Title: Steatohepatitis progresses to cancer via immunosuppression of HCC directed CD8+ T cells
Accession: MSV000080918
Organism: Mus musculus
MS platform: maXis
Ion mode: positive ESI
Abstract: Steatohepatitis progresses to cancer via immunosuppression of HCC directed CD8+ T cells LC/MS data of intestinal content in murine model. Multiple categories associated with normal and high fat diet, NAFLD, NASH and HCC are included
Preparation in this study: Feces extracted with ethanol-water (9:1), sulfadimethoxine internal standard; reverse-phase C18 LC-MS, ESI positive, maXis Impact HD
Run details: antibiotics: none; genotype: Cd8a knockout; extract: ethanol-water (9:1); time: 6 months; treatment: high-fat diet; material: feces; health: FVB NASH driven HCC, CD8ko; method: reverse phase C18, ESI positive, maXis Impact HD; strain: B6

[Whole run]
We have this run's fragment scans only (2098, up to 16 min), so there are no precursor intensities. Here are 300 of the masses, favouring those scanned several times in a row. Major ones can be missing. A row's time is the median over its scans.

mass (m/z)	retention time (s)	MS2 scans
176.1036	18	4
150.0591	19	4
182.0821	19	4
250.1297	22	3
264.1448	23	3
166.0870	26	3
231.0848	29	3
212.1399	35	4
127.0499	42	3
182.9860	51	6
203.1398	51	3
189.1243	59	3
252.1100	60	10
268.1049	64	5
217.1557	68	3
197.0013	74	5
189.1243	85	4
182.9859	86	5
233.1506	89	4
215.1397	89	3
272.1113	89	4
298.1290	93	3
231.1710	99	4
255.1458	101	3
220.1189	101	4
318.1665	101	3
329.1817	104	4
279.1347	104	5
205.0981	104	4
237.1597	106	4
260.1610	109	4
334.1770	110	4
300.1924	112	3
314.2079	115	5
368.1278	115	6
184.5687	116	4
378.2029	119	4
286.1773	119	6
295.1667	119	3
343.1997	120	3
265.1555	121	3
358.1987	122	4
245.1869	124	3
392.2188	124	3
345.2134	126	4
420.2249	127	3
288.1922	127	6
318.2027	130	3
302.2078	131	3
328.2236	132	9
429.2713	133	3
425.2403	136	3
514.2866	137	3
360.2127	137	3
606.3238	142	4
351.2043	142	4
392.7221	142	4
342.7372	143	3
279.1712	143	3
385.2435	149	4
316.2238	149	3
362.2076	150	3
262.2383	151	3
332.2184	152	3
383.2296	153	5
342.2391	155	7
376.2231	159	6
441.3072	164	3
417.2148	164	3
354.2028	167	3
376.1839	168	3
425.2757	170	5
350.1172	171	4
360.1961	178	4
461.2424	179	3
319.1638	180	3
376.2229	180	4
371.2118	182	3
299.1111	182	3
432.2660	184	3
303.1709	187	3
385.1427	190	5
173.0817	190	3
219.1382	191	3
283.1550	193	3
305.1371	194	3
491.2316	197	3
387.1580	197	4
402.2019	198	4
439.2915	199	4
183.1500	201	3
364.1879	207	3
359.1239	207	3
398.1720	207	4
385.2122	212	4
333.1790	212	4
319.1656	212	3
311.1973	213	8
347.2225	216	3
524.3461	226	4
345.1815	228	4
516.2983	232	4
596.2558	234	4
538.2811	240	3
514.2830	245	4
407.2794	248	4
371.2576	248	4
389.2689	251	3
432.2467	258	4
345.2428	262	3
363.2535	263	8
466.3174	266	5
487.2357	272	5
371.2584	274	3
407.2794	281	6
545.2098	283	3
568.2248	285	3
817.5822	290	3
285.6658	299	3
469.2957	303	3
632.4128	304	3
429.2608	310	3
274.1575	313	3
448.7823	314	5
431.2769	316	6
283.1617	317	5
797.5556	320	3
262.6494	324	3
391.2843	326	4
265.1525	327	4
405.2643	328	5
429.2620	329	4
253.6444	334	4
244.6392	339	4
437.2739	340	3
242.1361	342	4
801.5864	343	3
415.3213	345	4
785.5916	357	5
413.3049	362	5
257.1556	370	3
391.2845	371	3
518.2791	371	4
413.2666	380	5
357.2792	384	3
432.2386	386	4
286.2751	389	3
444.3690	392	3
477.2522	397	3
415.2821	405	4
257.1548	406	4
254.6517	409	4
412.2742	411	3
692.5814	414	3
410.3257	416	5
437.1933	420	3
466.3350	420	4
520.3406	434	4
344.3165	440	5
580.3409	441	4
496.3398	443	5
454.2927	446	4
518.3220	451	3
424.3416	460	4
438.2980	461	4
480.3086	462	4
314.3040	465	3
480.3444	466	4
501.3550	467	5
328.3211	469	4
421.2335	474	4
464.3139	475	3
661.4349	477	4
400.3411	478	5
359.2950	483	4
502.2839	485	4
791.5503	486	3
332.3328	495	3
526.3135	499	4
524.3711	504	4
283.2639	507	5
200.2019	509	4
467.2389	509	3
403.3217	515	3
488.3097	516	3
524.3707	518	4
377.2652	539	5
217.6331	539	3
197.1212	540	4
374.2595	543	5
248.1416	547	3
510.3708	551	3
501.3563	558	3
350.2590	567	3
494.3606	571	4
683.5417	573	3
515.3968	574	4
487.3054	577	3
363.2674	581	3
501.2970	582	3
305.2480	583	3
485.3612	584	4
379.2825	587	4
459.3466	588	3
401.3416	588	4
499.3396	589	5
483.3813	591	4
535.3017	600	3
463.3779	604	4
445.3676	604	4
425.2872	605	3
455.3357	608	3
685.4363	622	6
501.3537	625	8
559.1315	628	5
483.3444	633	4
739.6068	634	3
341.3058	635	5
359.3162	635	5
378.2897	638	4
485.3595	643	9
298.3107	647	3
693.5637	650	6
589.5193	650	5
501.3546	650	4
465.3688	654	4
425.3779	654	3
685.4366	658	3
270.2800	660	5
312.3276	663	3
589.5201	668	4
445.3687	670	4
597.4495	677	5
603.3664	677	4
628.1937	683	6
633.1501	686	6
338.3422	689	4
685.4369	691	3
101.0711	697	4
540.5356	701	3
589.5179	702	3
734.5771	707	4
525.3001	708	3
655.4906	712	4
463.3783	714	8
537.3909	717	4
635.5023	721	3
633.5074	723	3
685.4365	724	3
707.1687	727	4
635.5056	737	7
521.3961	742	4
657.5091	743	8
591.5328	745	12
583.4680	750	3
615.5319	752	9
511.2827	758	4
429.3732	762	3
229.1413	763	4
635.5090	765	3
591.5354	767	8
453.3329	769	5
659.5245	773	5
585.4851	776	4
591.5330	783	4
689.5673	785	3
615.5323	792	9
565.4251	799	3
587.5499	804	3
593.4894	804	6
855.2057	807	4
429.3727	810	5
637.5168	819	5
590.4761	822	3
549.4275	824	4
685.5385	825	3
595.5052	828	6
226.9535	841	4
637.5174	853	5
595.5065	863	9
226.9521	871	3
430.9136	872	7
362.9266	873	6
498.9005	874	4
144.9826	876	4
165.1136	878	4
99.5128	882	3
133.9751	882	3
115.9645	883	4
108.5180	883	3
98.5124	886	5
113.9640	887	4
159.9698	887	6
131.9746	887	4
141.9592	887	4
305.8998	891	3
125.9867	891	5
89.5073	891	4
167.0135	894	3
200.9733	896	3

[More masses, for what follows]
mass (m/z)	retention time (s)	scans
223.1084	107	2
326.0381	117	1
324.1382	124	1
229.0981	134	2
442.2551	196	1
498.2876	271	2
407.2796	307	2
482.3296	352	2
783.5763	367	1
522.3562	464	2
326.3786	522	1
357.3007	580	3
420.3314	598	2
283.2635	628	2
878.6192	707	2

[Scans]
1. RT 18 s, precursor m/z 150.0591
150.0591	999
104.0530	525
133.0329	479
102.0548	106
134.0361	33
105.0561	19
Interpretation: [M+H]+ of C5H11NO2S: Methionine, CSCCC(N)C(=O)O.
Candidates for C5H11NO2S [M+H]+, with the chance of each: Methionine, CSCCC(N)C(=O)O: 91%; something else: 9%
Annotated peaks: 150.0591 C5H12NO2S+ (precursor); 133.0329 C5H9O2S+ (NH3 lost); 104.0530 C4H10NS+ (CH2O2 lost); 102.0548 C4H8NO2+ (CH4S lost)

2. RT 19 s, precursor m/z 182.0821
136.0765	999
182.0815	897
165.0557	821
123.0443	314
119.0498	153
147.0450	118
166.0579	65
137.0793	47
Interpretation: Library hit: Tyrosine; C9H11NO3; [M+H]+; NC(Cc1ccc(O)cc1)C(=O)O.
Annotated peaks: 182.0815 C9H12NO3+ (precursor); 165.0557 C9H9O3+ (NH3 lost); 147.0450 C9H7O2+ (H2O + NH3 lost); 136.0765 C8H10NO+ (CH2O2 lost); 123.0443 C7H7O2+ (C2H5NO lost); 119.0498 C8H7O+ (CH5NO2 lost)

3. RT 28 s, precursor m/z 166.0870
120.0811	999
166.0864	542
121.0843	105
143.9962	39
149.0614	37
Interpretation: C9H11NO2, seen as [M+H]+. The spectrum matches Phenylalanine, c1ccccc1CC(N)C(=O)O (MSI level 2).
Annotated peaks: 166.0864 C9H12NO2+ (precursor); 120.0811 C8H10N+ (CH2O2 lost)

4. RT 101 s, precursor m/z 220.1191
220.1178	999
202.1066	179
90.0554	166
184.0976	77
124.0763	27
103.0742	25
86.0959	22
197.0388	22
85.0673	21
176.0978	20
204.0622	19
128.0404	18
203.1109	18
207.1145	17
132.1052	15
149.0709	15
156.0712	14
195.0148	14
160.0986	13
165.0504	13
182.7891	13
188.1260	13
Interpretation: [M+H]+ of C9H17NO5, probably pantothenic acid, CC(C)(CO)C(O)C(=O)NCCC(=O)O.
Candidates for C9H17NO5 [M+H]+, with the chance of each: pantothenic acid, CC(C)(CO)C(O)C(=O)NCCC(=O)O: 86%; something else: 14%
Annotated peaks: 220.1178 C9H18NO5+ (precursor); 202.1066 C9H16NO4+ (H2O lost); 184.0976 C9H14NO3+ (2 H2O lost); 124.0763 C7H10NO+; 103.0742 C5H11O2+ (*C(O)C(C)(C)CO); 90.0554 C3H8NO2+ (C6H10O3 lost); 86.0959 C5H12N+ (C4H6O5 lost)

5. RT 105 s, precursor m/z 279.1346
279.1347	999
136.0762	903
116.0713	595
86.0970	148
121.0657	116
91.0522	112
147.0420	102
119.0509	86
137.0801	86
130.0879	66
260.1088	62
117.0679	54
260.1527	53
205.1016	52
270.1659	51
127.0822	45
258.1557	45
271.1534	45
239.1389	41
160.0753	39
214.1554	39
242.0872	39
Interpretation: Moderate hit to tyrosyl-proline, NC(Cc1ccc(O)cc1)C(=O)N1CCCC1C(=O)O; C14H18N2O4 as [M+H]+. The formula is firmer than the structure.
Annotated peaks: 279.1347 C14H19N2O4+ (precursor); 136.0762 C8H10NO+ (C6H9NO3 lost); 121.0657 C8H9O+ (C6H10N2O3 lost); 119.0509 C8H7O+ (C6H12N2O3 lost); 116.0713 C5H10NO2+ (C9H9NO2 lost); 86.0970 C5H12N+ (C9H7NO4 lost)

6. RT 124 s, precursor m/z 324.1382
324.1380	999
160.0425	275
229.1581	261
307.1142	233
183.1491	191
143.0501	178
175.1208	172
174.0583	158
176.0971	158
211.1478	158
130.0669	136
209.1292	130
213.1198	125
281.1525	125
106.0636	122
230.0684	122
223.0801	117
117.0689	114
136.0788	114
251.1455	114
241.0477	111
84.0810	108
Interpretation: Tentatively CC1(C)SC(CNC(=O)C(N)c2ccccc2)NC1C(=O)O (C15H21N3O3S, [M+H]+).
Candidates for C15H21N3O3S [M+H]+, with the chance of each: CC1(C)SC(CNC(=O)C(N)c2ccccc2)NC1C(=O)O: 70%; something else: 30%
Annotated peaks: 324.1380 C15H22N3O3S+ (precursor); 307.1142 C15H19N2O3S+ (NH3 lost); 223.0801 C12H15O2S+ (C3H7N3O lost); 209.1292 C11H17N2O2+ (C4H5NOS lost); 183.1491 C10H19N2O+ (C5H3NO2S lost); 174.0583 C7H12NO2S+ (C8H10N2O lost); 160.0425 C6H10NO2S+ (C9H12N2O lost); 143.0501 C10H7O+ (C5H15N3O2S lost); 136.0788 C5H14NOS+ (C10H8N2O2 lost); 130.0669 C6H12NS+ (C9H10N2O3 lost); 117.0689 C9H9+; 106.0636 C7H8N+; 84.0810 C5H10N+

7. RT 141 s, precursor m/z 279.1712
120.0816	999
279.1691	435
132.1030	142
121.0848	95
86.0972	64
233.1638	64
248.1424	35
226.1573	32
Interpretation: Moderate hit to H-Phe-Leu-OH, CC(C)CC(NC(=O)C(N)Cc1ccccc1)C(=O)O; C15H22N2O3 as [M+H]+. The formula is firmer than the structure. Could also be Phenylalanylisoleucine (CCC(C)C(NC(=O)C(N)Cc1ccccc1)C(=O)O).
Annotated peaks: 279.1691 C15H23N2O3+ (precursor); 233.1638 C14H21N2O+ (CH2O2 lost); 132.1030 C6H14NO2+ (C9H9NO lost); 120.0816 C8H10N+ (C7H13NO3 lost); 86.0972 C5H12N+ (C10H11NO3 lost)

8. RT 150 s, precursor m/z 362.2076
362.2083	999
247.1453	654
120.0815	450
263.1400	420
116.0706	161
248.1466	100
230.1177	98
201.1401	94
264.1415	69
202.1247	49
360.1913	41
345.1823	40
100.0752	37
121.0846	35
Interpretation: Tentatively Val-Phe-Pro, CC(C)C(N)C(=O)NC(Cc1ccccc1)C(=O)N1CCCC1C(=O)O or a related isomer (C19H27N3O4, [M+H]+). Class: Carboxylic acids and derivatives.
Annotated peaks: 362.2083 C19H28N3O4+ (precursor); 345.1823 C19H25N2O4+ (NH3 lost); 263.1400 C14H19N2O3+ (C5H9NO lost); 247.1453 C14H19N2O2+ (C5H9NO2 lost); 230.1177 C14H16NO2+ (C5H12N2O2 lost); 202.1247 C13H16NO+ (C6H12N2O3 lost); 201.1401 C13H17N2+ (C6H11NO4 lost); 120.0815 C8H10N+; 116.0706 C5H10NO2+; 100.0752 C5H10NO+

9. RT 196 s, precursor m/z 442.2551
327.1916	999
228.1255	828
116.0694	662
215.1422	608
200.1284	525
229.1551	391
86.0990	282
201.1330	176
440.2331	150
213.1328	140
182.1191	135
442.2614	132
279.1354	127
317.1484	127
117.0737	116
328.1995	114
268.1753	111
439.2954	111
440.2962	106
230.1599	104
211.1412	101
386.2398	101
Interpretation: Tentatively COC(=O)CCC(=O)NC(CC(C)C)C(=O)NC(C(=O)N1CCCC1C(=O)O)C(C)C or a related isomer (C21H35N3O7, [M+H]+).
Candidates for C21H35N3O7 [M+H]+, with the chance of each: COC(=O)CCC(=O)NC(CC(C)C)C(=O)NC(C(=O)N1CCCC1C(=O)O)C(C)C: 11%; CC(C)CC(NC(=O)CCCC(=O)O)C(=O)NC(C(=O)N1CCCC1C(=O)O)C(C)C (in silico): 3%; something else: 86%
Annotated peaks: 327.1916 C16H27N2O5+ (C5H9NO2 lost); 268.1753 C11H26NO6+ (C10H10N2O lost); 229.1551 C11H21N2O3+; 215.1422 C15H19O+; 200.1284 C10H18NO3+; 182.1191 C10H16NO2+; 116.0694 C5H10NO2+

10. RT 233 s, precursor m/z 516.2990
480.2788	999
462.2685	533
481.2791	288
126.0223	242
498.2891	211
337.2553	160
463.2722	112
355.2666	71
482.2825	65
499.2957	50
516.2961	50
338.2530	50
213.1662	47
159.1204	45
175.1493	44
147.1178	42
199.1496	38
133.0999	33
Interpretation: C26H45NO7S, seen as [M+H]+. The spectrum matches taurohyocholic acid, CC(CCC(=O)NCCS(=O)(=O)O)C1CCC2C3C(O)C(O)C4CC(O)CCC4(C)C3CCC12C (MSI level 2).
Annotated peaks: 516.2961 C26H46NO7S+ (precursor); 498.2891 C26H44NO6S+ (H2O lost); 480.2788 C26H42NO5S+ (2 H2O lost); 462.2685 C26H40NO4S+ (3 H2O lost); 126.0223 C2H8NO3S+

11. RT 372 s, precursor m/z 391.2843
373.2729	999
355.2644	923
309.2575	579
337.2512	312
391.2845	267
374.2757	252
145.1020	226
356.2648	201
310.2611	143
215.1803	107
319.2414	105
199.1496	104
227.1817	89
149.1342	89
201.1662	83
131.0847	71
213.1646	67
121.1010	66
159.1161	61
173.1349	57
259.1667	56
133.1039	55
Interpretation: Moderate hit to 12-Ketolithocholic acid, CC(CCC(=O)O)C1CCC2C3CCC4CC(O)CCC4(C)C3CC(=O)C12C; C24H38O4 as [M+H]+. The formula is firmer than the structure.
Annotated peaks: 391.2845 C24H39O4+ (precursor); 373.2729 C24H37O3+ (H2O lost); 355.2644 C24H35O2+ (2 H2O lost); 337.2512 C24H33O+ (3 H2O lost); 319.2414 C24H31+; 309.2575 C23H33+; 259.1667 C17H23O2+ (C7H16O2 lost); 227.1817 C17H23+ (C7H16O4 lost); 215.1803 C16H23+ (C8H16O4 lost); 213.1646 C16H21+ (C8H18O4 lost); 199.1496 C15H19+ (C9H20O4 lost); 145.1020 C11H13+

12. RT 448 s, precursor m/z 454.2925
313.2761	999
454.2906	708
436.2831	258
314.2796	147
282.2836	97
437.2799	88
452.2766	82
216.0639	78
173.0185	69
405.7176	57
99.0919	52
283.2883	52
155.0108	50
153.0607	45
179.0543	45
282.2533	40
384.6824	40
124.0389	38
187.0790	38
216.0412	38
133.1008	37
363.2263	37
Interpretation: lysophosphatidylethanolamine; LPE 16:0; C21H44NO7P; [M+H]+. The spectrum gives chain length, not branching or attachment site.
Annotated peaks: 454.2906 C21H45NO7P+ (precursor); 436.2831 C21H43NO6P+ (H2O lost); 313.2761 C19H37O3+ (C2H8NO4P lost); 155.0108 C3H8O5P+

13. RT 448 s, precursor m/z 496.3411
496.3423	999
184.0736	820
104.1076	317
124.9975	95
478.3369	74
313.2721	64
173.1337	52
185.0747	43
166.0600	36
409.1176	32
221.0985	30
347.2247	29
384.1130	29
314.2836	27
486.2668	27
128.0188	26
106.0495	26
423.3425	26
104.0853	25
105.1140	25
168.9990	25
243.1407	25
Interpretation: Level 3: LPC 16:0 | C24H50NO7P | [M+H]+. Branching and the place of the chain on the backbone are not determined.
Annotated peaks: 496.3423 C24H51NO7P+ (precursor); 313.2721 C19H37O3+ (C5H14NO4P lost); 173.1337 C13H17+; 104.1076 C5H14NO+

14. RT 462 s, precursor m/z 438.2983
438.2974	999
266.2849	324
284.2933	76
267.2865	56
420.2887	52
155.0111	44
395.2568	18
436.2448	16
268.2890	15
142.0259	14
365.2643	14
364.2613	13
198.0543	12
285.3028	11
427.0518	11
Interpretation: Level 3: C21H44NO6P | [M+H]+ | LPE O-16:1 or isomer.
Annotated peaks: 438.2974 C21H45NO6P+ (precursor); 420.2887 C21H43NO5P+ (H2O lost); 364.2613 C18H39NO4P+ (C3H6O2 lost); 284.2933 C18H38NO+ (C3H7O5P lost); 266.2849 C18H36N+ (C3H9O6P lost); 142.0259 C2H9NO4P+

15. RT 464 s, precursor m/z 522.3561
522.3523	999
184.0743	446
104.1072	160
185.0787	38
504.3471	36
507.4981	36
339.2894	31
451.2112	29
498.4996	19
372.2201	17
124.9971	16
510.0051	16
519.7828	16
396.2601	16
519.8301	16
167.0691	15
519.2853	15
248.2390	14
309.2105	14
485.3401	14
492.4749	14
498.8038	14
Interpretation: lysophosphatidylcholine; LPC 18:1; C26H52NO7P; [M+H]+.
Annotated peaks: 522.3523 C26H53NO7P+ (precursor); 504.3471 C26H51NO6P+ (H2O lost); 339.2894 C21H39O3+ (C5H14NO4P lost); 104.1072 C5H14NO+

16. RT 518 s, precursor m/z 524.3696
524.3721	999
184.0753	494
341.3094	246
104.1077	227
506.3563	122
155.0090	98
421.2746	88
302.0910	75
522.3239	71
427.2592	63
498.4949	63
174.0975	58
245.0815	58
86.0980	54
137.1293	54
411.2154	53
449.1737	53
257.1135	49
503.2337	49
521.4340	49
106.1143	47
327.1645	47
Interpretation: [M+H]+ of LPC 18:0, C26H54NO7P (rule-based lipid annotation).
Annotated peaks: 524.3721 C26H55NO7P+ (precursor); 506.3563 C26H53NO6P+ (H2O lost); 257.1135 C9H22O6P+; 184.0753 C12H10NO+; 155.0090 C3H8O5P+; 104.1077 C5H14NO+; 86.0980 C5H12N+

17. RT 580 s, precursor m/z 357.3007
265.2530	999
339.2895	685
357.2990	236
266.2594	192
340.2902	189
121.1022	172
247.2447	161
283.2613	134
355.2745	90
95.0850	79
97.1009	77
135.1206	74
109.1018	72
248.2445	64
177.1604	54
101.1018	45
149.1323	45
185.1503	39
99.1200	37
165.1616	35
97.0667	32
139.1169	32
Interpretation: C21H40O4, [M+H]+: MG 18:1 or an isomer (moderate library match).
Annotated peaks: 357.2990 C21H41O4+ (precursor); 339.2895 C21H39O3+ (H2O lost); 283.2613 C18H35O2+ (C3H6O2 lost); 265.2530 C18H33O+ (C3H8O3 lost); 149.1323 C11H17+; 121.1022 C9H13+; 109.1018 C8H13+; 97.1009 C7H13+; 95.0850 C7H11+

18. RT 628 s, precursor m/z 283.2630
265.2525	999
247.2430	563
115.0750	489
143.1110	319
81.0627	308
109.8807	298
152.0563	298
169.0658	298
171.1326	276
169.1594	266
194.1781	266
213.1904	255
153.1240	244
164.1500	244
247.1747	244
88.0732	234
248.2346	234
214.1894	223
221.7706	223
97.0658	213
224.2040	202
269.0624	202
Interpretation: Tentatively the lipid FA 18:1 (C18H34O2, [M+H]+). Some main peaks are unassigned, so the spectrum may be mixed.

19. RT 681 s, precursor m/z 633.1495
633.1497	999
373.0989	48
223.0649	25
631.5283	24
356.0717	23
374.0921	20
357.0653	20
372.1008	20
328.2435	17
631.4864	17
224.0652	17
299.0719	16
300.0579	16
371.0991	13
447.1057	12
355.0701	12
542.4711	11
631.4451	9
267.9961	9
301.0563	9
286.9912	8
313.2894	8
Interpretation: Tentatively Luteolin 3',4'-di-O-beta-D-glucopyranoside, O=c1cc(-c2ccc(OC3OC(CO)C(O)C(O)C3O)c(OC3OC(CO)C(O)C(O)C3O)c2)oc2cc(O)cc(O)c12 or a related isomer (C27H30O16, [M+Na]+). Another ion of the same compound would help confirm this.
Annotated peaks: 633.1497 C27H30NaO16+ (precursor); 371.0991 C16H19O10+; 301.0563 C12H13O9+

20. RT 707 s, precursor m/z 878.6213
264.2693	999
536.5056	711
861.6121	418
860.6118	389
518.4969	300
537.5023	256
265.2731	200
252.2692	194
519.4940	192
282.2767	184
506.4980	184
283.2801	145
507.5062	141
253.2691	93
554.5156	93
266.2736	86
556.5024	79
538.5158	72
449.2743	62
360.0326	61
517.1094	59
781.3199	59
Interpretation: Tentatively the lipid Hex2Cer 34:1;O3 (C46H87NO14, [M+H]+).
Annotated peaks: 860.6118 C46H86NO13+ (H2O lost); 554.5156 C34H68NO4+; 538.5158 C34H68NO3+; 536.5056 C34H66NO3+; 518.4969 C34H64NO2+; 506.4980 C33H64NO2+; 449.2743 C22H41O9+; 282.2767 C18H36NO+; 264.2693 C18H34N+; 252.2692 C17H34N+

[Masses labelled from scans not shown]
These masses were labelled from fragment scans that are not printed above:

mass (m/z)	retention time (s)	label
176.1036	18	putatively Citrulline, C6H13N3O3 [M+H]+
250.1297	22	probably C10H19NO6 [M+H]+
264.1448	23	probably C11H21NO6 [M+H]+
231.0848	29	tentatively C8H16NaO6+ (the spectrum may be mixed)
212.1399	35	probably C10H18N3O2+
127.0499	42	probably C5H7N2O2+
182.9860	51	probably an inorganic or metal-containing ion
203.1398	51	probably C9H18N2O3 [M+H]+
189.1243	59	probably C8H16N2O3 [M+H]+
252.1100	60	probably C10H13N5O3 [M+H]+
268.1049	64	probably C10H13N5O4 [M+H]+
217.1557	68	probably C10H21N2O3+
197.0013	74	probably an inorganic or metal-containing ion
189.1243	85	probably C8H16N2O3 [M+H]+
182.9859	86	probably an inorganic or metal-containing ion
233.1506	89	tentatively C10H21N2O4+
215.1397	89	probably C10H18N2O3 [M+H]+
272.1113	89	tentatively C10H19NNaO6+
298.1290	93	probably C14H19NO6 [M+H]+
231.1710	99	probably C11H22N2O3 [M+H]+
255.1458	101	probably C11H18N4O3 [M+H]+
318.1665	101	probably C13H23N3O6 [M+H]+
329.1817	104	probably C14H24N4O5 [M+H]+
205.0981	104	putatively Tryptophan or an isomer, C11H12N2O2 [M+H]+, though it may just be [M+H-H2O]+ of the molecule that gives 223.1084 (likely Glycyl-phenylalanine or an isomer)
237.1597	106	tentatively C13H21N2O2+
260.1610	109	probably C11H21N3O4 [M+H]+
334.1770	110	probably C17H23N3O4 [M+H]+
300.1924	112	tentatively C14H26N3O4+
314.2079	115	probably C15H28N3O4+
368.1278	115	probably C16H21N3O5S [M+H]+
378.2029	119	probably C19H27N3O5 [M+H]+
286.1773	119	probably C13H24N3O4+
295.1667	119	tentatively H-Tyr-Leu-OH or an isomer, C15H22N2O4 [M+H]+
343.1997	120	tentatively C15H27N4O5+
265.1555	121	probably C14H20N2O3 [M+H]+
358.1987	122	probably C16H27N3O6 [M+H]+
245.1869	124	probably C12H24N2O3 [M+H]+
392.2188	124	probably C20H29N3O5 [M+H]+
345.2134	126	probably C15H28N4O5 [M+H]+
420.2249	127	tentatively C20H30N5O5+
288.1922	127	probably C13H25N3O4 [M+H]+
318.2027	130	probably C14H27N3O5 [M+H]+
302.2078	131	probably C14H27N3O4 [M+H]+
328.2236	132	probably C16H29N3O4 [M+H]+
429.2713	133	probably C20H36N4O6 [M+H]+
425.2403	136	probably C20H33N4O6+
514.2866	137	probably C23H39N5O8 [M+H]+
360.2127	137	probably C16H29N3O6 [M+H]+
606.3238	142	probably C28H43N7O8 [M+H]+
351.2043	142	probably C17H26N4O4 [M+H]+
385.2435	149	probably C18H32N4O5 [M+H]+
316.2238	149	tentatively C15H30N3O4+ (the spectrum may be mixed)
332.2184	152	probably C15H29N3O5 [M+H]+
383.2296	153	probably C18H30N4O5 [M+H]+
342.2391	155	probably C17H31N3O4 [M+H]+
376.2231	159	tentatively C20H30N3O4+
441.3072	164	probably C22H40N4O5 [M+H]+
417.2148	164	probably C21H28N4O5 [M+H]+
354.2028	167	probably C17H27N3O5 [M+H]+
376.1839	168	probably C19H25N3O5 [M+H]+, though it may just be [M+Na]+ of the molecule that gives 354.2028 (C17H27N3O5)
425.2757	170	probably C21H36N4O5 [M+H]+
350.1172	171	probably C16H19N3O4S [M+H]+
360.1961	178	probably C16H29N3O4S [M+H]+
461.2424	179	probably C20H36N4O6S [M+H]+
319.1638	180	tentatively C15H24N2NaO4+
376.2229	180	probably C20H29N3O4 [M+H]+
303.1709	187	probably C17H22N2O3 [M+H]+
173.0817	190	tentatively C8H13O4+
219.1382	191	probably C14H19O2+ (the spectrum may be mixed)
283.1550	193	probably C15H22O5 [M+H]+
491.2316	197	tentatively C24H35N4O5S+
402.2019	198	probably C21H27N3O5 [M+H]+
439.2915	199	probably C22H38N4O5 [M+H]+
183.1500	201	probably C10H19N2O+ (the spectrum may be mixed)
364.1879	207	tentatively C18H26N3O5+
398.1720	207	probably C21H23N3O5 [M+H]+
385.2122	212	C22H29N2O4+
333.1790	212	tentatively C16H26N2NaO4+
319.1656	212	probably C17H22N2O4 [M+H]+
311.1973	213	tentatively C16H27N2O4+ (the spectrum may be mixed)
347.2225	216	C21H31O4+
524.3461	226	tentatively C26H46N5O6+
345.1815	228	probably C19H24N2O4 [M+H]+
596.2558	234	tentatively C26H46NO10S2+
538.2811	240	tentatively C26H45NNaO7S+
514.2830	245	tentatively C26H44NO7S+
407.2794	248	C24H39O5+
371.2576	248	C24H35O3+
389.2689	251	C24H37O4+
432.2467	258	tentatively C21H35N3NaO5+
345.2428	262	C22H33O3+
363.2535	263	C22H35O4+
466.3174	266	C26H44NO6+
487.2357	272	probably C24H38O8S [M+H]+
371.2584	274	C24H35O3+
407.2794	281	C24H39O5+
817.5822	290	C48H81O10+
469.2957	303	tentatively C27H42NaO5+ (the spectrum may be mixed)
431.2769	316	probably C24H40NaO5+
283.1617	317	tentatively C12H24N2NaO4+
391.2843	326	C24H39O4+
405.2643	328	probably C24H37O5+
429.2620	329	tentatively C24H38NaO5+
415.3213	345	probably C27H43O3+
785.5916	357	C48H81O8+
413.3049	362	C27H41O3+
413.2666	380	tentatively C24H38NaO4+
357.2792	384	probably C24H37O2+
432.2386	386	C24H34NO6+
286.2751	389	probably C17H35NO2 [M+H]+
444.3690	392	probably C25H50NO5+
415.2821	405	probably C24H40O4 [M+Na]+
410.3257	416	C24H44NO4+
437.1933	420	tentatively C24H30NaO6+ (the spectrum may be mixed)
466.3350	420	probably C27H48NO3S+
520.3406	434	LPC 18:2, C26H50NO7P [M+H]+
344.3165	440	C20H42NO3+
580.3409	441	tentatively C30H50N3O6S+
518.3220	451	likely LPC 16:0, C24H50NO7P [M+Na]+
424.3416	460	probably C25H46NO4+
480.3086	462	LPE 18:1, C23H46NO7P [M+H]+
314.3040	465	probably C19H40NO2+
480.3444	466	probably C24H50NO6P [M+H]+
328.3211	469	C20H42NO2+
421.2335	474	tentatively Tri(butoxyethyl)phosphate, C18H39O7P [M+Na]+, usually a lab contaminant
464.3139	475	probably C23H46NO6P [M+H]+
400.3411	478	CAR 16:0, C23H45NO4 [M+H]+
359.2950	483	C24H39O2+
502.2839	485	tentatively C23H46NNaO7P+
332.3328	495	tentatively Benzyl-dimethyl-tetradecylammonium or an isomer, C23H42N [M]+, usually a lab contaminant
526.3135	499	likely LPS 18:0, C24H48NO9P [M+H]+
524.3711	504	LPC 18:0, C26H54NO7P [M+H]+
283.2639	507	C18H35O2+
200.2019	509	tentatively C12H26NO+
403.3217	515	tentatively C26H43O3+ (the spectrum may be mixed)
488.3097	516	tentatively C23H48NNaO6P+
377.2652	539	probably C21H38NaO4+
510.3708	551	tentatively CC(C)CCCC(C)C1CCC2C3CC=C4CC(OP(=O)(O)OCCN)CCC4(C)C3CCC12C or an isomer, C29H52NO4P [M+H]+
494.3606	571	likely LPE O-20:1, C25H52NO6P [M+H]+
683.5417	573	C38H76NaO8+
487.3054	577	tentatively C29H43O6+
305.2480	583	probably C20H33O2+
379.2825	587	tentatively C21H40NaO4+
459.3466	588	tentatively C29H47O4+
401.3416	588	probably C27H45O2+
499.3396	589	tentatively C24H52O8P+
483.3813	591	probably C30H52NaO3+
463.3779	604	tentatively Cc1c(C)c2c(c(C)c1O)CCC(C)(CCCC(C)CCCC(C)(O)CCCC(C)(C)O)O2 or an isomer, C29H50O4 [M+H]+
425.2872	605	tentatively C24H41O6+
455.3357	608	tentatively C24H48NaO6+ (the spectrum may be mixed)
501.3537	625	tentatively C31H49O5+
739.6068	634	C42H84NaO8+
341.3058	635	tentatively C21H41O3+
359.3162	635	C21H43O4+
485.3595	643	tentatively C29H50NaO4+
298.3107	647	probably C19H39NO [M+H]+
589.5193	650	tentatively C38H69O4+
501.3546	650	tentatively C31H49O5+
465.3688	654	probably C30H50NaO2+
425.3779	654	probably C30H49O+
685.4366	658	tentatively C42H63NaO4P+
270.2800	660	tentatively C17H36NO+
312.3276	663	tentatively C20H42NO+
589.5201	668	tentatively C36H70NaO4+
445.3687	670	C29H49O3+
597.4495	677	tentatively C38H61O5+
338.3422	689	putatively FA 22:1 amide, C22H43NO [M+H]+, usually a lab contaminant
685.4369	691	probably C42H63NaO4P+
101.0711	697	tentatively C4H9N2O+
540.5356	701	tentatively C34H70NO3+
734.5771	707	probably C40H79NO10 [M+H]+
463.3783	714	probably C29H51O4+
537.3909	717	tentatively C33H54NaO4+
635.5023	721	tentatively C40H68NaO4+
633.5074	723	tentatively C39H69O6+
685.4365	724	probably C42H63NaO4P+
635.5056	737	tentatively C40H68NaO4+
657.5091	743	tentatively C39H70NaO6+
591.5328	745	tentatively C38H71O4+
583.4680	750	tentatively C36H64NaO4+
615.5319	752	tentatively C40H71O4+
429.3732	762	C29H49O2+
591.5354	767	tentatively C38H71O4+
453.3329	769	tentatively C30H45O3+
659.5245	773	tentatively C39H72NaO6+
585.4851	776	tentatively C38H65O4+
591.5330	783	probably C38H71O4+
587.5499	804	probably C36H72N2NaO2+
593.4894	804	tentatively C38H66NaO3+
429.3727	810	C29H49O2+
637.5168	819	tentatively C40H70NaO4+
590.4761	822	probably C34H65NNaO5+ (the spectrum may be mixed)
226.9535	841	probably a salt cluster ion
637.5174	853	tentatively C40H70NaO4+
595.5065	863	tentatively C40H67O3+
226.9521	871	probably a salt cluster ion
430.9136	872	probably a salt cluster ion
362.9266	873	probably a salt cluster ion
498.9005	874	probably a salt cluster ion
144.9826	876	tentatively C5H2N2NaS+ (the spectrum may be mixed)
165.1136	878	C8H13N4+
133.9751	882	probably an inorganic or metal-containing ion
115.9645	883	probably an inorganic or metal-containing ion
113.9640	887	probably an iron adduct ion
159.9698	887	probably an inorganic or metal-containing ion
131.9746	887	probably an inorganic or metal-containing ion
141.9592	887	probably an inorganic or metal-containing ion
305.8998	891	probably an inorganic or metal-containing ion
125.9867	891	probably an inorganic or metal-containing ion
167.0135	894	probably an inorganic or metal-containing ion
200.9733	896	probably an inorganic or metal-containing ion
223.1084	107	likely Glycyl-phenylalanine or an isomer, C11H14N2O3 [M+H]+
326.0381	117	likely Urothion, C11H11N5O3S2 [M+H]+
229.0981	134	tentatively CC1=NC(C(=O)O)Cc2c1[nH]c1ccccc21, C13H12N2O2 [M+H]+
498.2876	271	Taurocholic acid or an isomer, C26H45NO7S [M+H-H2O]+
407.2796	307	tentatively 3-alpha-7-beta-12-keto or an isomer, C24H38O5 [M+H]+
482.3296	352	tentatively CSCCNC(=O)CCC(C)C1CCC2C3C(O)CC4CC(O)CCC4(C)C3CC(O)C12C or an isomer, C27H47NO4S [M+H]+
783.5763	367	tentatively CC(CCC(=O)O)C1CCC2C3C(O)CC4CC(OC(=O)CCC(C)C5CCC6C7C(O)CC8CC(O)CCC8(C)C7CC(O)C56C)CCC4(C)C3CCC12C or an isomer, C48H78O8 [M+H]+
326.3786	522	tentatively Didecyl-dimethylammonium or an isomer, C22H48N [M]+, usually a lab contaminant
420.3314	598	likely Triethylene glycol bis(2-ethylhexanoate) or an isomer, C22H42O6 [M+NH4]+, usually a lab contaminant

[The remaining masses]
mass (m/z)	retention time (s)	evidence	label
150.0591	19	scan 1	Methionine, C5H11NO2S [M+H]+
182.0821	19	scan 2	putatively Tyrosine, C9H11NO3 [M+H]+
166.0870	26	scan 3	putatively Phenylalanine, C9H11NO2 [M+H]+
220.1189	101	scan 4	likely pantothenic acid, C9H17NO5 [M+H]+
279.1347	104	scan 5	tentatively tyrosyl-proline or an isomer, C14H18N2O4 [M+H]+
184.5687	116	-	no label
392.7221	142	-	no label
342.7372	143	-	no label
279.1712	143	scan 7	tentatively H-Phe-Leu-OH or an isomer, C15H22N2O3 [M+H]+
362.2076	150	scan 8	tentatively Val-Phe-Pro or an isomer, C19H27N3O4 [M+H]+
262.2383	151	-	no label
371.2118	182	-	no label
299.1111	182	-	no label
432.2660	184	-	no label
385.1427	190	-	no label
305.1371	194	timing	probably [M+Na]+ of the molecule that gives 283.1550 (C15H22O5)
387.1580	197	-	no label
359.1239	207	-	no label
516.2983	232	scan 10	putatively taurohyocholic acid, C26H45NO7S [M+H]+
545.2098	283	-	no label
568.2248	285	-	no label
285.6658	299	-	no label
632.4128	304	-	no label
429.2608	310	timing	probably [M+Na]+ of the molecule that gives 407.2796 (tentatively 3-alpha-7-beta-12-keto or an isomer)
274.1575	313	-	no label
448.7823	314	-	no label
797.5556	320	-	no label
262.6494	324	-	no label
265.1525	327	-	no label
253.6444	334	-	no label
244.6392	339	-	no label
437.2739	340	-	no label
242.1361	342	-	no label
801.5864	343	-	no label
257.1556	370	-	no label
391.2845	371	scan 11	tentatively 12-Ketolithocholic acid or an isomer, C24H38O4 [M+H]+
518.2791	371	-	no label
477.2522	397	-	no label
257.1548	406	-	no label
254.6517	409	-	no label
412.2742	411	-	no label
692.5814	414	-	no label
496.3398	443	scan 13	LPC 16:0, C24H50NO7P [M+H]+
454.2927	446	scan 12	LPE 16:0, C21H44NO7P [M+H]+
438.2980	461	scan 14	tentatively LPE O-16:1 or an isomer, C21H44NO6P [M+H]+
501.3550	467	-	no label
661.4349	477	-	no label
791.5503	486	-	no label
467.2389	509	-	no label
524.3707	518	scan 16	LPC 18:0, C26H54NO7P [M+H]+
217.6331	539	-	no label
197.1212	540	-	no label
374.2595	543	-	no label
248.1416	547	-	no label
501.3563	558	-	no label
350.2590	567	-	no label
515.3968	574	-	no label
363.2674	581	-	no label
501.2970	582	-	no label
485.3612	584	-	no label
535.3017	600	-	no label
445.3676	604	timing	probably [M+H-H2O]+ of the molecule that gives 463.3779 (C29H50O4)
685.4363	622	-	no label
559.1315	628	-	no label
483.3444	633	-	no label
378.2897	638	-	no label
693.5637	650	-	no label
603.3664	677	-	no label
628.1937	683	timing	probably [M+NH4]+ of the molecule that gives 633.1501 (tentatively Luteolin 3',4'-di-O-beta-D-glucopyranoside or an isomer)
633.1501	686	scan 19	tentatively Luteolin 3',4'-di-O-beta-D-glucopyranoside or an isomer, C27H30O16 [M+Na]+
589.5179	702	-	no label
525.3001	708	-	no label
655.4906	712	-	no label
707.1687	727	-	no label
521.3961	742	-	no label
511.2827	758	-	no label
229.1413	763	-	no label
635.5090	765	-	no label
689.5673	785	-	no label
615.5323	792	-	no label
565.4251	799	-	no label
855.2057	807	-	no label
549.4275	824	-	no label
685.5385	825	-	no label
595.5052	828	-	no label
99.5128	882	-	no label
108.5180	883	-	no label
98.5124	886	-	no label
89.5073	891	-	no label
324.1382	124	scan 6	tentatively CC1(C)SC(CNC(=O)C(N)c2ccccc2)NC1C(=O)O, C15H21N3O3S [M+H]+
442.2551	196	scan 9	tentatively COC(=O)CCC(=O)NC(CC(C)C)C(=O)NC(C(=O)N1CCCC1C(=O)O)C(C)C or an isomer, C21H35N3O7 [M+H]+
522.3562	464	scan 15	LPC 18:1, C26H52NO7P [M+H]+
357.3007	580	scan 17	tentatively MG 18:1 or an isomer, C21H40O4 [M+H]+
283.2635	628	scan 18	tentatively FA 18:1, C18H34O2 [M+H]+ (the spectrum may be mixed)
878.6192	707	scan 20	tentatively Hex2Cer 34:1;O3, C46H87NO14 [M+H]+

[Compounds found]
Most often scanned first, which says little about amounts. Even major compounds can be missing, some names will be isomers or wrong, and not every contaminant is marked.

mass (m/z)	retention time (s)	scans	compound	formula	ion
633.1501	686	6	tentatively Luteolin 3',4'-di-O-beta-D-glucopyranoside or an isomer	C27H30O16	[M+Na]+
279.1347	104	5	tentatively tyrosyl-proline or an isomer	C14H18N2O4	[M+H]+
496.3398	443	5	LPC 16:0	C24H50NO7P	[M+H]+
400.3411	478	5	CAR 16:0	C23H45NO4	[M+H]+
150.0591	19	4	Methionine	C5H11NO2S	[M+H]+
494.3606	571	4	likely LPE O-20:1	C25H52NO6P	[M+H]+
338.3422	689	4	putatively FA 22:1 amide, usually a lab contaminant	C22H43NO	[M+H]+
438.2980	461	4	tentatively LPE O-16:1 or an isomer	C21H44NO6P	[M+H]+
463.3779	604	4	tentatively Cc1c(C)c2c(c(C)c1O)CCC(C)(CCCC(C)CCCC(C)(O)CCCC(C)(C)O)O2 or an isomer	C29H50O4	[M+H]+
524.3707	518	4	LPC 18:0	C26H54NO7P	[M+H]+
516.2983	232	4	putatively taurohyocholic acid	C26H45NO7S	[M+H]+
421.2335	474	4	tentatively Tri(butoxyethyl)phosphate, usually a lab contaminant	C18H39O7P	[M+Na]+
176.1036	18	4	putatively Citrulline	C6H13N3O3	[M+H]+
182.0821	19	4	putatively Tyrosine	C9H11NO3	[M+H]+
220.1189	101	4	likely pantothenic acid	C9H17NO5	[M+H]+
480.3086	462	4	LPE 18:1	C23H46NO7P	[M+H]+
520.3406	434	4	LPC 18:2	C26H50NO7P	[M+H]+
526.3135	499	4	likely LPS 18:0	C24H48NO9P	[M+H]+
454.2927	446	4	LPE 16:0	C21H44NO7P	[M+H]+
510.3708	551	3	tentatively CC(C)CCCC(C)C1CCC2C3CC=C4CC(OP(=O)(O)OCCN)CCC4(C)C3CCC12C or an isomer	C29H52NO4P	[M+H]+
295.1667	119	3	tentatively H-Tyr-Leu-OH or an isomer	C15H22N2O4	[M+H]+
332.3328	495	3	tentatively Benzyl-dimethyl-tetradecylammonium or an isomer, usually a lab contaminant	C23H42N	[M]+
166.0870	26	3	putatively Phenylalanine	C9H11NO2	[M+H]+
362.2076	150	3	tentatively Val-Phe-Pro or an isomer	C19H27N3O4	[M+H]+
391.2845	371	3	tentatively 12-Ketolithocholic acid or an isomer	C24H38O4	[M+H]+
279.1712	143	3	tentatively H-Phe-Leu-OH or an isomer	C15H22N2O3	[M+H]+
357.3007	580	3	tentatively MG 18:1 or an isomer	C21H40O4	[M+H]+
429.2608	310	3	tentatively 3-alpha-7-beta-12-keto or an isomer	C24H38O5	probably [M+Na]+
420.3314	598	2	likely Triethylene glycol bis(2-ethylhexanoate) or an isomer, usually a lab contaminant	C22H42O6	[M+NH4]+
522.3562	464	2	LPC 18:1	C26H52NO7P	[M+H]+
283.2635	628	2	tentatively FA 18:1 (the spectrum may be mixed)	C18H34O2	[M+H]+
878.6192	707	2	tentatively Hex2Cer 34:1;O3	C46H87NO14	[M+H]+
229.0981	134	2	tentatively CC1=NC(C(=O)O)Cc2c1[nH]c1ccccc21	C13H12N2O2	[M+H]+
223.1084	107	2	likely Glycyl-phenylalanine or an isomer	C11H14N2O3	[M+H]+
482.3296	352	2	tentatively CSCCNC(=O)CCC(C)C1CCC2C3C(O)CC4CC(O)CCC4(C)C3CC(O)C12C or an isomer	C27H47NO4S	[M+H]+
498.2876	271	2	Taurocholic acid or an isomer	C26H45NO7S	[M+H-H2O]+
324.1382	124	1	tentatively CC1(C)SC(CNC(=O)C(N)c2ccccc2)NC1C(=O)O	C15H21N3O3S	[M+H]+
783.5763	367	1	tentatively CC(CCC(=O)O)C1CCC2C3C(O)CC4CC(OC(=O)CCC(C)C5CCC6C7C(O)CC8CC(O)CCC8(C)C7CC(O)C56C)CCC4(C)C3CCC12C or an isomer	C48H78O8	[M+H]+
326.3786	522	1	tentatively Didecyl-dimethylammonium or an isomer, usually a lab contaminant	C22H48N	[M]+
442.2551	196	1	tentatively COC(=O)CCC(=O)NC(CC(C)C)C(=O)NC(C(=O)N1CCCC1C(=O)O)C(C)C or an isomer	C21H35N3O7	[M+H]+
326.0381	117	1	likely Urothion	C11H11N5O3S2	[M+H]+